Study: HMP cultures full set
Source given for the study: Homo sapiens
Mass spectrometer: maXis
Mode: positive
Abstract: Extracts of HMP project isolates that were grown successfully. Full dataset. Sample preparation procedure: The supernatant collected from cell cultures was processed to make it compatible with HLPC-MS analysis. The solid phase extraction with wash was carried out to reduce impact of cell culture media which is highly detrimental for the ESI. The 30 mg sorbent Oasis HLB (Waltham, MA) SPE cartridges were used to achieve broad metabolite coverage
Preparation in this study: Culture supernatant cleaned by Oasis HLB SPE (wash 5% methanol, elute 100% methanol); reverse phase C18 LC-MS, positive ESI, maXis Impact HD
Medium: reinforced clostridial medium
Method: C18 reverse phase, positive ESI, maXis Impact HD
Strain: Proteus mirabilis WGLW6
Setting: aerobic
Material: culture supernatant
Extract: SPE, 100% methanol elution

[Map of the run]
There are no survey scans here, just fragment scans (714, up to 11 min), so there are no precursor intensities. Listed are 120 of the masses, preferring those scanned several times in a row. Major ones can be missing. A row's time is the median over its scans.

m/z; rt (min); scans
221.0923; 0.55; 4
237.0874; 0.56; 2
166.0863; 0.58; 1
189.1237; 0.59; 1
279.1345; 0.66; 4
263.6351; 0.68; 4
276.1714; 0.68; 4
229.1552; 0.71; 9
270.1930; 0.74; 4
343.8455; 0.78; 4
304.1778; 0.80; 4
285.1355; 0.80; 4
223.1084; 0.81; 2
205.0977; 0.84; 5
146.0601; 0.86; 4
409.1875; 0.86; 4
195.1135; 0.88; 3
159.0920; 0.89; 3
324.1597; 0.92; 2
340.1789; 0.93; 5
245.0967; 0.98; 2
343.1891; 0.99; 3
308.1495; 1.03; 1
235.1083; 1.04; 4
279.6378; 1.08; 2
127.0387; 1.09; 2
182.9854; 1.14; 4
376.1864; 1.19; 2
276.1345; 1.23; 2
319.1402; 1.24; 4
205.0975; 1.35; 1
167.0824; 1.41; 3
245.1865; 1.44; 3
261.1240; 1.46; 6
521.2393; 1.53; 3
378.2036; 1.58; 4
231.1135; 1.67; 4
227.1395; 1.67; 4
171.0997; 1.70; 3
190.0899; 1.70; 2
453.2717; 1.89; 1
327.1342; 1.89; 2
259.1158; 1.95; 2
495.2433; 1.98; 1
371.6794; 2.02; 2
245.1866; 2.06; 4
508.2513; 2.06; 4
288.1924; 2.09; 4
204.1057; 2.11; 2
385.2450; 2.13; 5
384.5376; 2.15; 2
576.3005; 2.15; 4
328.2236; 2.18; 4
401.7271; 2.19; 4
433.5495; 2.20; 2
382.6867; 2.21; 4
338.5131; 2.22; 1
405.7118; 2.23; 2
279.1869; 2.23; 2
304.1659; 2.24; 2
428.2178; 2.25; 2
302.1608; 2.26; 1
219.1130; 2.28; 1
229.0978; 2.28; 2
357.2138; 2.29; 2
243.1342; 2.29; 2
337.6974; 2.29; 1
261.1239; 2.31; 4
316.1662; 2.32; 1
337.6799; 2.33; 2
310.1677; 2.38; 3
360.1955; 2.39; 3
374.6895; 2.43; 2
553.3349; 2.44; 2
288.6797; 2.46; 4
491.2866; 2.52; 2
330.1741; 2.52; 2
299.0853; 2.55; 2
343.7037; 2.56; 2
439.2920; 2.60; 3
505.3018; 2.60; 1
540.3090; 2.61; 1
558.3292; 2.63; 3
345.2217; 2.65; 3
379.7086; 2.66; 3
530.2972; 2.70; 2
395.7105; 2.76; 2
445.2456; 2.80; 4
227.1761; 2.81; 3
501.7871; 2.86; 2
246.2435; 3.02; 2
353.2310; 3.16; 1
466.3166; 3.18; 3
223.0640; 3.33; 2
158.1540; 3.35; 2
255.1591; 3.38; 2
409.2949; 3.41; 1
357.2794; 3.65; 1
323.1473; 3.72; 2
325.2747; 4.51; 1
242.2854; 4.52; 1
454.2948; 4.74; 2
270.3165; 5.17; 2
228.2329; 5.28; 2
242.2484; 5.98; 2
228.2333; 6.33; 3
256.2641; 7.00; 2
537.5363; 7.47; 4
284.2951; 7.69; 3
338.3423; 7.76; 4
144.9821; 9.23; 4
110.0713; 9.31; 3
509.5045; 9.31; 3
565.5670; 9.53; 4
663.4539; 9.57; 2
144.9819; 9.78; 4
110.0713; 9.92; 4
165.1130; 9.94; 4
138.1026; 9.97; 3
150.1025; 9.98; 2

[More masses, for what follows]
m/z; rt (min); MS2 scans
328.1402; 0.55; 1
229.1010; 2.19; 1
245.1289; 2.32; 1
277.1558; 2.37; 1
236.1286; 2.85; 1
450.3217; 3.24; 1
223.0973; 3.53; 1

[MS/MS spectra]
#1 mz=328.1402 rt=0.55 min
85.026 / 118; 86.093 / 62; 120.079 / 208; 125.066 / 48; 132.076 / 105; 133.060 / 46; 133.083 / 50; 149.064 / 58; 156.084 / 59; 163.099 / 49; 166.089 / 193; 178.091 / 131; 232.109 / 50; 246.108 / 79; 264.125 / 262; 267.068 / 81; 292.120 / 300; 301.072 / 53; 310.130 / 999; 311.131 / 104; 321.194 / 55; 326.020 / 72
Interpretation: [M+H]+ of C15H21NO7; a weak lead is O=CC(NC(Cc1ccccc1)C(=O)O)C(O)C(O)C(O)CO or something close to it.

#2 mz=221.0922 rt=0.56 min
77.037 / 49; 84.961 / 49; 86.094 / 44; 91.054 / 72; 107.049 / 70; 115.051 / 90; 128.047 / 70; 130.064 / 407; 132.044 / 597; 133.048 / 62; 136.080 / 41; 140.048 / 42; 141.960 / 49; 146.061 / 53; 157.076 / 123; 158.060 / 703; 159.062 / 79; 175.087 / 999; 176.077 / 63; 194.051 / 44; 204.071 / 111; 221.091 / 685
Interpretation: Tentatively Oxindolylalanine, NC(CC1C(=O)Nc2ccccc21)C(=O)O (C11H12N2O3, [M+H]+).
Peaks:
- 221.091: C11H13N2O3+ (precursor)
- 175.087: C10H11N2O+ loss of CH2O2
- 158.060: C10H8NO+ loss of CH5NO2
- 157.076: C10H9N2+ loss of CH2O2 + H2O
- 140.048: C10H6N+
- 132.044: C8H6NO+ loss of C3H7NO2
- 130.064: C9H8N+ loss of C2H5NO3
- 107.049: C7H7O+
- 91.054: C7H7+
- 77.037: C6H5+
Possible structures for C11H12N2O3 [M+H]+ (probability):
- Oxindolylalanine, NC(CC1C(=O)Nc2ccccc21)C(=O)O 0.60
- O=C(O)C1CC2c3ccccc3NOC2N1 0.04
- 2-(3-amino-2-oxo-3,4-dihydro-1H-quinolin-4-yl)acetic acid, NC1C(=O)Nc2ccccc2C1CC(=O)O 0.04
- O=C(O)C1CC2(O)c3ccccc3NC2N1 0.03
- something else 0.29

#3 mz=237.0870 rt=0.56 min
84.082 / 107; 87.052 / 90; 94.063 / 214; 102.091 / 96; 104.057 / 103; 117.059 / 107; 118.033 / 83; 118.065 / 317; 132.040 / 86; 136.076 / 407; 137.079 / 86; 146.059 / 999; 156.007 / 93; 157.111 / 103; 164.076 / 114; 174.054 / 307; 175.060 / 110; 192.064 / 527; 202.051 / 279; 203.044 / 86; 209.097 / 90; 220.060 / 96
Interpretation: Likely Formylkynurenine, NC(CC(=O)c1ccccc1NC=O)C(=O)O (C11H12N2O4, [M+H]+).
Peaks:
- 220.060: C11H10NO4+ loss of NH3
- 203.044: C10H7N2O3+
- 202.051: C11H8NO3+ loss of H2O + NH3
- 192.064: C10H10NO3+ loss of CH3NO
- 174.054: C10H8NO2+ loss of CH5NO2
- 146.059: C9H8NO+ loss of C2H5NO3
- 136.076: C8H10NO+
- 118.065: C8H8N+
- 84.082: C5H10N+
Possible structures for C11H12N2O4 [M+H]+ (probability):
- Formylkynurenine, NC(CC(=O)c1ccccc1NC=O)C(=O)O 0.77
- 4-(2-aminophenyl)-2-formamido-4-oxobutanoic acid, Nc1ccccc1C(=O)CC(NC=O)C(=O)O 0.16
- something else 0.07

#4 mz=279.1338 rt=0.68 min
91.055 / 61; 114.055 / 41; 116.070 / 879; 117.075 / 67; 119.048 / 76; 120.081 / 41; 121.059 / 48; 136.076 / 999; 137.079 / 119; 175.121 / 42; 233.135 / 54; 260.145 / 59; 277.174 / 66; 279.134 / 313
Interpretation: Tentative: tyrosyl-proline (C14H18N2O4, [M+H]+), NC(Cc1ccc(O)cc1)C(=O)N1CCCC1C(=O)O, or a close isomer.
Peaks:
- 279.134: C14H19N2O4+ (precursor)
- 136.076: C8H10NO+
- 121.059: C3H9N2O3+
- 120.081: C8H10N+
- 119.048: C8H7O+
- 116.070: C5H10NO2+
- 114.055: C5H8NO2+
- 91.055: C7H7+

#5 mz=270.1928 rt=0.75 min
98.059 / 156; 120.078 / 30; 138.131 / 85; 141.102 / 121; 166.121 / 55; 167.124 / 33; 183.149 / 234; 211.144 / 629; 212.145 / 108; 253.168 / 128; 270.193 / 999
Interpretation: [M+H]+ of C12H23N5O2; a weak lead is cyclo(L-Leu-Arg), CC(C)CC1NC(=O)C(CCCNC(=N)N)NC1=O or something close to it.
Peaks:
- 270.193: C12H24N5O2+ (precursor)
- 211.144: C11H19N2O2+ loss of CH5N3
- 183.149: C10H19N2O+ loss of C2H5N3O
- 141.102: C7H13N2O+
- 98.059: C5H8NO+

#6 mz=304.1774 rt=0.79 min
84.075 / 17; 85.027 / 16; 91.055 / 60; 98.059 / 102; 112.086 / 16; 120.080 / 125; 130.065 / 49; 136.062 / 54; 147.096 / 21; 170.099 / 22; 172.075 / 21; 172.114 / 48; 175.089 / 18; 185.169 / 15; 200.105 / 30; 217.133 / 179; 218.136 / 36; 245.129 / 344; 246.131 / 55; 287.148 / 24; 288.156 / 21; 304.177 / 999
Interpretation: Likely N=C(N)NCCCC1NC(=O)C(Cc2ccccc2)NC1=O or a close isomer (C15H21N5O2, [M+H]+). Class: Carboxylic acids and derivatives.
Peaks:
- 304.177: C15H22N5O2+ (precursor)
- 287.148: C15H19N4O2+ loss of NH3
- 245.129: C14H17N2O2+ loss of CH5N3
- 217.133: C13H17N2O+ loss of C2H5N3O
- 172.075: C11H10NO+
- 136.062: C5H6N5+
- 130.065: C9H8N+
- 120.080: C8H10N+
- 112.086: C5H10N3+
- 98.059: C5H8NO+
- 91.055: C7H7+
- 85.027: C4H5O2+

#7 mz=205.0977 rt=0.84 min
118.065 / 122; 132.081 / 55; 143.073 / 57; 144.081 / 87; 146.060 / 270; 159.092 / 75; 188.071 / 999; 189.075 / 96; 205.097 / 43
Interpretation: Neutral formula C11H12N2O2 ([M+H]+); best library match Tryptophan, SMILES NC(Cc1c[nH]c2ccccc12)C(=O)O. Alternative with the same formula: O=C(O)CNCc1c[nH]c2ccccc12.
Peaks:
- 205.097: C11H13N2O2+ (precursor)
- 188.071: C11H10NO2+ loss of NH3
- 159.092: C10H11N2+ loss of CH2O2
- 146.060: C9H8NO+ loss of C2H5NO
- 144.081: C10H10N+ loss of CH3NO2
- 132.081: C9H10N+ loss of C2H3NO2
- 118.065: C8H8N+ loss of C3H5NO2

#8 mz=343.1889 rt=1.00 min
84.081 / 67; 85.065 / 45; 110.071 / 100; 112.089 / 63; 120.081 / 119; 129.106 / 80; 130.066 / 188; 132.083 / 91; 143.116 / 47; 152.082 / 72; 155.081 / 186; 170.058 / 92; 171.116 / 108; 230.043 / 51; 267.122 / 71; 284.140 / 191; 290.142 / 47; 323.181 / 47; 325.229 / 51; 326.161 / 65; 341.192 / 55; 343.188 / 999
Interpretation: [M+H]+ of C17H22N6O2; a weak lead is NC(N)=NCCCC1NC(=O)C(Cc2c[nH]c3ccccc23)NC1=O or something close to it. Class: Indoles and derivatives. This scan alone may not settle the call.
Peaks:
- 343.188: C17H23N6O2+ (precursor)
- 326.161: C17H20N5O2+ loss of NH3
- 284.140: C16H18N3O2+ loss of CH5N3
- 267.122: C15H15N4O+ loss of C2H8N2O
- 171.116: C13H15+
- 170.058: C9H6N4+•
- 155.081: C7H11N2O2+
- 152.082: C7H10N3O+
- 120.081: C8H10N+
- 110.071: C5H8N3+
- 85.065: C5H9O+
- 84.081: C5H10N+

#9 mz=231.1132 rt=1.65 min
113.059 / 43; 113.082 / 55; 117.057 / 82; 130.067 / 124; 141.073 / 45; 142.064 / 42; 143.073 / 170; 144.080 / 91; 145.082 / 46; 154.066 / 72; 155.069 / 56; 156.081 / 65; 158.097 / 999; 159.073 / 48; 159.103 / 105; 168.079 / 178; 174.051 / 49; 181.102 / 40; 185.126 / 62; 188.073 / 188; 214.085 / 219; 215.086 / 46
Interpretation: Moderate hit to Tetrahydroharman-3-carboxylic acid, CC1NC(C(=O)O)Cc2c1[nH]c1ccccc21; C13H14N2O2 as [M+H]+. The formula is firmer than the structure. Belongs to Alkaloids and derivatives / Harmala alkaloids.
Peaks:
- 214.085: C13H12NO2+ loss of NH3
- 168.079: C12H10N+ loss of CH5NO2
- 158.097: C11H12N+ loss of C2H3NO2
- 156.081: C11H10N+ loss of C2H5NO2
- 154.066: C11H8N+ loss of C2H7NO2
- 144.080: C10H10N+ loss of C3H5NO2
- 143.073: C10H9N+•
- 142.064: C10H8N+ loss of C3H7NO2

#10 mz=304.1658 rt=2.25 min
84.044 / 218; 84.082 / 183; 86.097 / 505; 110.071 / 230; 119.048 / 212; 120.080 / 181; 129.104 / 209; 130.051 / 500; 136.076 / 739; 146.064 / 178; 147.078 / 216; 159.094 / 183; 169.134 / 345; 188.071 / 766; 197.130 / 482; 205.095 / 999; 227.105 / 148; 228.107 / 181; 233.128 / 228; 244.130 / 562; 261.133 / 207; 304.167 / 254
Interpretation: Likely Val-trp, CC(C)C(N)C(=O)NC(Cc1c[nH]c2ccccc12)C(=O)O or a close isomer (C16H21N3O3, [M+H]+). Class: Carboxylic acids and derivatives.
Peaks:
- 304.167: C16H22N3O3+ (precursor)
- 261.133: C15H19NO3+•
- 233.128: C13H17N2O2+ loss of C3H5NO
- 205.095: C11H13N2O2+ loss of C5H9NO
- 188.071: C11H10NO2+
- 169.134: C9H17N2O+
- 147.078: C8H9N3+•
- 136.076: C8H10NO+
- 130.051: C8H6N2+•
- 120.080: C8H10N+
- 119.048: C8H7O+
- 110.071: C5H8N3+
- 86.097: C5H12N+
- 84.082: C5H10N+
- 84.044: C4H6NO+
Possible structures for C16H21N3O3 [M+H]+ (probability):
- Val-trp, CC(C)C(N)C(=O)NC(Cc1c[nH]c2ccccc12)C(=O)O 0.17
- 2-(2-aminopentanoylamino)-3-(1H-indol-3-yl)propanoic acid, CCCC(N)C(=O)NC(Cc1c[nH]c2ccccc12)C(=O)O 0.09
- tryptophylvaline, CC(C)C(NC(=O)C(N)Cc1c[nH]c2ccccc12)C(=O)O 0.04
- something else 0.70

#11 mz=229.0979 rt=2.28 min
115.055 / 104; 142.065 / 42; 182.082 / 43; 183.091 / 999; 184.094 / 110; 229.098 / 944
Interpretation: Likely CC1=NC(C(=O)O)Cc2c1[nH]c1ccccc21 (C13H12N2O2, [M+H]+).
Peaks:
- 229.098: C13H13N2O2+ (precursor)
- 183.091: C12H11N2+ loss of CH2O2
- 142.065: C10H8N+ loss of C3H5NO2
- 115.055: C9H7+
Possible structures for C13H12N2O2 [M+H]+ (probability):
- CC1=NC(C(=O)O)Cc2c1[nH]c1ccccc21 0.71
- something else 0.29

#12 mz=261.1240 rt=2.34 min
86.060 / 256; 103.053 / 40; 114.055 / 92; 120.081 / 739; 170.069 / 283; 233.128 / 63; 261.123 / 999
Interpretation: Tentative: cyclo(Phe-4-Hyp) (C14H16N2O3, [M+H]+), O=C1NC(Cc2ccccc2)C(=O)N2CC(O)CC12, or a close isomer.
Peaks:
- 261.123: C14H17N2O3+ (precursor)
- 233.128: C13H17N2O2+ loss of CO
- 170.069: C7H10N2O3+•
- 120.081: C8H10N+
- 114.055: C5H8NO2+
- 103.053: C8H7+

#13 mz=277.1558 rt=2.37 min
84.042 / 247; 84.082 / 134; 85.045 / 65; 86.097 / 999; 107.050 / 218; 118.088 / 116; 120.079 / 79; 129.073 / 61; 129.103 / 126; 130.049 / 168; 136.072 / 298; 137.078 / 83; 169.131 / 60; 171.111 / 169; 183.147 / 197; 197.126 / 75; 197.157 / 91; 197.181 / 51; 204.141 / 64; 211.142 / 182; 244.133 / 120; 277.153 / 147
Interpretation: [M+H]+ of C15H20N2O3; a weak lead is Cyclo(Tyr-Leu), CC(C)CC1NC(=O)C(Cc2ccc(O)cc2)NC1=O or something close to it.
Peaks:
- 277.153: C15H21N2O3+ (precursor)
- 171.111: C8H15N2O2+
- 130.049: C5H8NO3+
- 129.103: C6H13N2O+
- 86.097: C5H12N+
- 84.082: C5H10N+
Possible structures for C15H20N2O3 [M+H]+ (probability):
- Cyclo(Tyr-Leu), CC(C)CC1NC(=O)C(Cc2ccc(O)cc2)NC1=O 0.41
- CCC(C)C1NC(=O)C(Cc2ccc(O)cc2)NC1=O 0.11
- something else 0.48

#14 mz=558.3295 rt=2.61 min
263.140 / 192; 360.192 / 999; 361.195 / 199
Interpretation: Likely CC(C)C(N)C(=O)NC(C(=O)N1CCCC1C(=O)N1CCCC1C(=O)NC(Cc1ccccc1)C(=O)O)C(C)C or a close isomer (C29H43N5O6, [M+H]+). Class: Polypeptides.
Peaks:
- 360.192: C19H26N3O4+
- 263.140: C14H19N2O3+

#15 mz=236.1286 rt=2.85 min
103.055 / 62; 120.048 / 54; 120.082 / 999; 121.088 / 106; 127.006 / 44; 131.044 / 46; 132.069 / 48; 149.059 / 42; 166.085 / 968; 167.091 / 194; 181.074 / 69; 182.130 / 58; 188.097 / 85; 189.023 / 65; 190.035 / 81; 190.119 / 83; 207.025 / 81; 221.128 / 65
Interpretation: Neutral formula C13H17NO3 ([M+H]+); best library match Phe-C4:0, SMILES CCCC(=O)NC(Cc1ccccc1)C(=O)O.
Peaks:
- 166.085: C9H12NO2+ loss of C4H6O
- 149.059: C9H9O2+ loss of C4H9NO
- 121.088: C8H11N+•
- 120.082: C8H10N+ phenylalanine immonium
- 103.055: C8H7+

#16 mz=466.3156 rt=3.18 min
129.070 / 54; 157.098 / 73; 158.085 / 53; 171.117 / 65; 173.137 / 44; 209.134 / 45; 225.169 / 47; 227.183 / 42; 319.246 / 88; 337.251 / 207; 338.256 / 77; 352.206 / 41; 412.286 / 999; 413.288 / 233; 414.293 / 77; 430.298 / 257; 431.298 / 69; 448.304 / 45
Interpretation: Likely glycocholic acid, CC(CCC(=O)NCC(=O)O)C1CCC2C3C(O)CC4CC(O)CCC4(C)C3CC(O)C12C or a close isomer (C26H43NO6, [M+H]+). Class: Steroids and steroid derivatives. This scan alone may not settle the call.
Peaks:
- 448.304: C26H42NO5+ loss of H2O
- 412.286: C26H38NO3+ loss of 3 H2O
- 337.251: C24H33O+
- 319.246: C17H35O5+
- 171.117: C13H15+
- 129.070: C10H9+
Possible structures for C26H43NO6 [M+H]+ (probability):
- glycocholic acid, CC(CCC(=O)NCC(=O)O)C1CCC2C3C(O)CC4CC(O)CCC4(C)C3CC(O)C12C 0.25
- CC(CCC(=O)NCC(=O)O)C1CCC2C3(O)CCC4CC(O)CCC4(C)C3CC(O)C12C 0.10
- glycohyocholic acid, CC(CCC(=O)NCC(=O)O)C1CCC2C3C(O)C(O)C4CC(O)CCC4(C)C3CCC12C 0.07
- something else 0.58

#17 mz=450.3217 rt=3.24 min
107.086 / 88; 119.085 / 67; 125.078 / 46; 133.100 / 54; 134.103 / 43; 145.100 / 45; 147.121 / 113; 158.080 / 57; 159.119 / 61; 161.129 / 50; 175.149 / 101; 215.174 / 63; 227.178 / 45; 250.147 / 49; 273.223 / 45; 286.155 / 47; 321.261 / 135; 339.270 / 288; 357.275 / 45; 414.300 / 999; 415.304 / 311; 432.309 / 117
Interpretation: Glycoursodeoxycholic acid, CC(CCC(=O)NCC(=O)O)C1CCC2C3C(O)CC4CC(O)CCC4(C)C3CCC12C or a close isomer (C26H43NO5, [M+H]+). Class: Steroids and steroid derivatives.
Peaks:
- 432.309: C26H42NO4+ loss of H2O
- 414.300: C26H40NO3+ loss of 2 H2O
- 357.275: C24H37O2+ loss of C2H7NO3
- 339.270: C24H35O+
- 321.261: C17H37O5+
- 227.178: C17H23+
- 158.080: C7H12NO3+
- 145.100: C11H13+
- 133.100: C10H13+
- 119.085: C9H11+
- 107.086: C8H11+

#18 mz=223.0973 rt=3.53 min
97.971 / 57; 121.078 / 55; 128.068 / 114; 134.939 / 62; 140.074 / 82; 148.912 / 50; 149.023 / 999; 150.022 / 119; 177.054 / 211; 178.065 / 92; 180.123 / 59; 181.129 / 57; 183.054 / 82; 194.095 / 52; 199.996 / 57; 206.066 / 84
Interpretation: Likely Diethyl phthalate, CCOC(=O)c1ccccc1C(=O)OCC (C12H14O4, [M+H]+). This scan alone may not settle the call.
Peaks:
- 177.054: C10H9O3+ loss of C2H6O
- 149.023: C8H5O3+ loss of C4H10O
Possible structures for C12H14O4 [M+H]+ (probability):
- Diethyl phthalate, CCOC(=O)c1ccccc1C(=O)OCC 0.78
- something else 0.22

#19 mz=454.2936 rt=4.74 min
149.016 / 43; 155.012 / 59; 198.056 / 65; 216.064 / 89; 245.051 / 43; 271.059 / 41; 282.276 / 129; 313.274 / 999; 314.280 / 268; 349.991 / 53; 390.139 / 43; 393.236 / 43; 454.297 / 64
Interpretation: Level 3: LPE 16:0 | C21H44NO7P | [M+H]+. Branching and the place of the chain on the backbone are not determined.
Peaks:
- 313.274: C19H37O3+
- 282.276: C18H36NO+

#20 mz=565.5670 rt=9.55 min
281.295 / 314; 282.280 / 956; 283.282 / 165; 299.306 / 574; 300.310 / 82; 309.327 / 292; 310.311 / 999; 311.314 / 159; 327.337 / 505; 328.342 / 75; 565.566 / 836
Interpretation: Likely N-[2-(hexadecanoylamino)ethyl]octadecanamide, CCCCCCCCCCCCCCCCCC(=O)NCCNC(=O)CCCCCCCCCCCCCCC or a close isomer (C36H72N2O2, [M+H]+).
Peaks:
- 565.566: C36H73N2O2+ (precursor)
- 327.337: C20H43N2O+
- 310.311: C20H40NO+
- 309.327: C20H41N2+
- 299.306: C18H39N2O+
- 282.280: C18H36NO+
- 281.295: C18H37N2+

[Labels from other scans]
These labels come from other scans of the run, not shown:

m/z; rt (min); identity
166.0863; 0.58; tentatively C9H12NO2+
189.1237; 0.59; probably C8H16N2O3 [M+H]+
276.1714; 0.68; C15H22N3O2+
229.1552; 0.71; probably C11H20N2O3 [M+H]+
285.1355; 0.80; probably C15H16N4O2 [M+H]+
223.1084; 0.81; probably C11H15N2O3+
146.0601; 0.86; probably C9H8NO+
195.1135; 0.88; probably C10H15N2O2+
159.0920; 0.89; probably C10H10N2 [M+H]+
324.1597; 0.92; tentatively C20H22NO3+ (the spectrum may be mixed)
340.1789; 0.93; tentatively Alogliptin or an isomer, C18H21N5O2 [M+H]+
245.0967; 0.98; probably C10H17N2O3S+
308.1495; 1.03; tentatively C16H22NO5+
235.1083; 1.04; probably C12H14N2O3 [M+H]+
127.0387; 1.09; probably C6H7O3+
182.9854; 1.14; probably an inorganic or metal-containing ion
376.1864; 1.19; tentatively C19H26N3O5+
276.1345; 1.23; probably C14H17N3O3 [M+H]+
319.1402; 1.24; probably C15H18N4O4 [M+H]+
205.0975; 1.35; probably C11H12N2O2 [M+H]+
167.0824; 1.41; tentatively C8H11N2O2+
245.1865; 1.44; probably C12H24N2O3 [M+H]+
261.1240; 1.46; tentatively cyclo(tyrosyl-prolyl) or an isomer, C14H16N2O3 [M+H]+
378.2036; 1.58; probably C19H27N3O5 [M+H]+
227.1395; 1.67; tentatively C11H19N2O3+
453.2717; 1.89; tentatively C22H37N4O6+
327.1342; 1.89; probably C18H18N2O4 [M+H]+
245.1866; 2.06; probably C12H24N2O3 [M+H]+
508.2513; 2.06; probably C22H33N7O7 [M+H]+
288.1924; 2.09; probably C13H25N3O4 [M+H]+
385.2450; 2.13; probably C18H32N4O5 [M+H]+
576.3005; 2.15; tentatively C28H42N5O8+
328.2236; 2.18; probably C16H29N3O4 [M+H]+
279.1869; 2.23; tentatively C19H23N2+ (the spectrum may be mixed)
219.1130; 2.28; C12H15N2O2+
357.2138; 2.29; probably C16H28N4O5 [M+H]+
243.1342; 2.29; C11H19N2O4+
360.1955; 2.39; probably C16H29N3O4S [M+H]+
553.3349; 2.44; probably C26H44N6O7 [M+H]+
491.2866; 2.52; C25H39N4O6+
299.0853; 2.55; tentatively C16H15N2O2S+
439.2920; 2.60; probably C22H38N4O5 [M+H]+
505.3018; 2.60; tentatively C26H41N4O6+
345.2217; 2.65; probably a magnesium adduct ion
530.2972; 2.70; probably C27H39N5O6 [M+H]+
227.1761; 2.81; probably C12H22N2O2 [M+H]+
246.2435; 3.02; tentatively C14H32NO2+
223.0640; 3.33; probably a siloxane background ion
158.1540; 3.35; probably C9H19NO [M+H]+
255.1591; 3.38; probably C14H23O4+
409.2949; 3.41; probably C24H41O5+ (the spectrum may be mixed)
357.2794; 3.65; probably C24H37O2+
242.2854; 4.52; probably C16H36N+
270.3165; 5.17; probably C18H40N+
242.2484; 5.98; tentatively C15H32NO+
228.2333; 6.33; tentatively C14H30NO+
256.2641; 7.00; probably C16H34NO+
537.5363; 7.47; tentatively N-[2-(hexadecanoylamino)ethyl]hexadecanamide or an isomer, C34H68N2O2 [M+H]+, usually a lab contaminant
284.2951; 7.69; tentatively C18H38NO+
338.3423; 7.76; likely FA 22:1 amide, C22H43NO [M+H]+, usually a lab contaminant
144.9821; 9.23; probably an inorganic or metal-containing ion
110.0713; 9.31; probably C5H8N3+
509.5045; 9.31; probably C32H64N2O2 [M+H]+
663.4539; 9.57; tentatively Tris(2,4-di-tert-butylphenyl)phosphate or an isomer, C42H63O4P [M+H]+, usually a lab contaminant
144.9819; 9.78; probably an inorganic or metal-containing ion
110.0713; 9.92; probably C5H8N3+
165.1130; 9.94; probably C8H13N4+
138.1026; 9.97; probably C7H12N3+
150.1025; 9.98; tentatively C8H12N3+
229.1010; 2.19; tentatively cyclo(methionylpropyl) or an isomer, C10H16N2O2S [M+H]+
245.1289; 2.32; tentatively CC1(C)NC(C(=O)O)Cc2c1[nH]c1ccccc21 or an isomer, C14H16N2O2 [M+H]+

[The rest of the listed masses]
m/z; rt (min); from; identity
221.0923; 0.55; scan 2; tentatively Oxindolylalanine, C11H12N2O3 [M+H]+
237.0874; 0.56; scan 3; likely Formylkynurenine, C11H12N2O4 [M+H]+
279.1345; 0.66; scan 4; tentatively tyrosyl-proline or an isomer, C14H18N2O4 [M+H]+
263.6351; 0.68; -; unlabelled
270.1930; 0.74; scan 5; tentatively cyclo(L-Leu-Arg) or an isomer, C12H23N5O2 [M+H]+
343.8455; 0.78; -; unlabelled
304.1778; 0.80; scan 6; likely N=C(N)NCCCC1NC(=O)C(Cc2ccccc2)NC1=O or an isomer, C15H21N5O2 [M+H]+
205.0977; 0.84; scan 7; putatively Tryptophan or an isomer, C11H12N2O2 [M+H]+
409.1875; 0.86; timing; probably [2M+H]+ of the molecule that gives 205.0977 (putatively Tryptophan or an isomer)
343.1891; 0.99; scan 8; tentatively NC(N)=NCCCC1NC(=O)C(Cc2c[nH]c3ccccc23)NC1=O or an isomer, C17H22N6O2 [M+H]+
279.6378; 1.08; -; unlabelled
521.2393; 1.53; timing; probably [2M+H]+ of the molecule that gives 261.1240 (tentatively cyclo(tyrosyl-prolyl) or an isomer)
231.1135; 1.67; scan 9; tentatively Tetrahydroharman-3-carboxylic acid or an isomer, C13H14N2O2 [M+H]+
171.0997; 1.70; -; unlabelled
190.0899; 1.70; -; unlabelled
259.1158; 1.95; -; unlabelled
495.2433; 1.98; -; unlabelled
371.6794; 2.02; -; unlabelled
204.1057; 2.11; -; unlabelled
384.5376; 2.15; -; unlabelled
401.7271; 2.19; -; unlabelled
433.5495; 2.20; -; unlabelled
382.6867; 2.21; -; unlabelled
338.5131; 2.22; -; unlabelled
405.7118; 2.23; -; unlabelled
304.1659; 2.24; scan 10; likely Val-trp or an isomer, C16H21N3O3 [M+H]+
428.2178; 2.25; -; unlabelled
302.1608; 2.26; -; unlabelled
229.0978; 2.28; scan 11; likely CC1=NC(C(=O)O)Cc2c1[nH]c1ccccc21, C13H12N2O2 [M+H]+
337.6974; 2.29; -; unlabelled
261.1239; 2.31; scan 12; tentatively cyclo(Phe-4-Hyp) or an isomer, C14H16N2O3 [M+H]+
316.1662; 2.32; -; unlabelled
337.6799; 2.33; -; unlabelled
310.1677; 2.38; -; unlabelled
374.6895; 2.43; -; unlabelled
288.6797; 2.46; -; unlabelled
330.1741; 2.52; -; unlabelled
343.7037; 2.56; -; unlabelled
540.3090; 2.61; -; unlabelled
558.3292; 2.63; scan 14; likely CC(C)C(N)C(=O)NC(C(=O)N1CCCC1C(=O)N1CCCC1C(=O)NC(Cc1ccccc1)C(=O)O)C(C)C or an isomer, C29H43N5O6 [M+H]+
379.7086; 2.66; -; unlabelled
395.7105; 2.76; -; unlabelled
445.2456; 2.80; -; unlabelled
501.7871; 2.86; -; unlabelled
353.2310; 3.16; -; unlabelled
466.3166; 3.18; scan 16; likely glycocholic acid or an isomer, C26H43NO6 [M+H]+
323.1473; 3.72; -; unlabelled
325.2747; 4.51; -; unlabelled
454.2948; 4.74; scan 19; LPE 16:0, C21H44NO7P [M+H]+
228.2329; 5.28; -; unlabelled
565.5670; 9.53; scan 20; likely N-[2-(hexadecanoylamino)ethyl]octadecanamide or an isomer, C36H72N2O2 [M+H]+, usually a lab contaminant
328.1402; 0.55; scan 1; tentatively O=CC(NC(Cc1ccccc1)C(=O)O)C(O)C(O)C(O)CO or an isomer, C15H21NO7 [M+H]+
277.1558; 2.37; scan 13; tentatively Cyclo(Tyr-Leu) or an isomer, C15H20N2O3 [M+H]+
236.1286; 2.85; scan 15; putatively Phe-C4:0, C13H17NO3 [M+H]+
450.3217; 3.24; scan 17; Glycoursodeoxycholic acid or an isomer, C26H43NO5 [M+H]+
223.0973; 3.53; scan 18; likely Diethyl phthalate, C12H14O4 [M+H]+, usually a lab contaminant

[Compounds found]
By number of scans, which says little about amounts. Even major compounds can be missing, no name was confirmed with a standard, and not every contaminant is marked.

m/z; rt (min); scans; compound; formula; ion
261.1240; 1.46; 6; tentatively cyclo(tyrosyl-prolyl) or an isomer; C14H16N2O3; [M+H]+
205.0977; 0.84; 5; putatively Tryptophan or an isomer; C11H12N2O2; [M+H]+
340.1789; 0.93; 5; tentatively Alogliptin or an isomer; C18H21N5O2; [M+H]+
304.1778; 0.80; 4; likely N=C(N)NCCCC1NC(=O)C(Cc2ccccc2)NC1=O or an isomer; C15H21N5O2; [M+H]+
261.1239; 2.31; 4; tentatively cyclo(Phe-4-Hyp) or an isomer; C14H16N2O3; [M+H]+
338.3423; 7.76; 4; likely FA 22:1 amide, usually a lab contaminant; C22H43NO; [M+H]+
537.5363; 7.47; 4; tentatively N-[2-(hexadecanoylamino)ethyl]hexadecanamide or an isomer, usually a lab contaminant; C34H68N2O2; [M+H]+
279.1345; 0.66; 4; tentatively tyrosyl-proline or an isomer; C14H18N2O4; [M+H]+
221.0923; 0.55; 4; tentatively Oxindolylalanine; C11H12N2O3; [M+H]+
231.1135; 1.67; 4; tentatively Tetrahydroharman-3-carboxylic acid or an isomer; C13H14N2O2; [M+H]+
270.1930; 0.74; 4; tentatively cyclo(L-Leu-Arg) or an isomer; C12H23N5O2; [M+H]+
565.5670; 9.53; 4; likely N-[2-(hexadecanoylamino)ethyl]octadecanamide or an isomer, usually a lab contaminant; C36H72N2O2; [M+H]+
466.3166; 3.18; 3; likely glycocholic acid or an isomer; C26H43NO6; [M+H]+
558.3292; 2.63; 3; likely CC(C)C(N)C(=O)NC(C(=O)N1CCCC1C(=O)N1CCCC1C(=O)NC(Cc1ccccc1)C(=O)O)C(C)C or an isomer; C29H43N5O6; [M+H]+
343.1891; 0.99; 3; tentatively NC(N)=NCCCC1NC(=O)C(Cc2c[nH]c3ccccc23)NC1=O or an isomer; C17H22N6O2; [M+H]+
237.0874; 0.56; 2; likely Formylkynurenine; C11H12N2O4; [M+H]+
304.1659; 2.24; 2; likely Val-trp or an isomer; C16H21N3O3; [M+H]+
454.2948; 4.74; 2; LPE 16:0; C21H44NO7P; [M+H]+
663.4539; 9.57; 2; tentatively Tris(2,4-di-tert-butylphenyl)phosphate or an isomer, usually a lab contaminant; C42H63O4P; [M+H]+
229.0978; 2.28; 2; likely CC1=NC(C(=O)O)Cc2c1[nH]c1ccccc21; C13H12N2O2; [M+H]+
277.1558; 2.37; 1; tentatively Cyclo(Tyr-Leu) or an isomer; C15H20N2O3; [M+H]+
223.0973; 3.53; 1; likely Diethyl phthalate, usually a lab contaminant; C12H14O4; [M+H]+
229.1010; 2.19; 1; tentatively cyclo(methionylpropyl) or an isomer; C10H16N2O2S; [M+H]+
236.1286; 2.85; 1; putatively Phe-C4:0; C13H17NO3; [M+H]+
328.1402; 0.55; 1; tentatively O=CC(NC(Cc1ccccc1)C(=O)O)C(O)C(O)C(O)CO or an isomer; C15H21NO7; [M+H]+
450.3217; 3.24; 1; Glycoursodeoxycholic acid or an isomer; C26H43NO5; [M+H]+
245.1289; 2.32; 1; tentatively CC1(C)NC(C(=O)O)Cc2c1[nH]c1ccccc21 or an isomer; C14H16N2O2; [M+H]+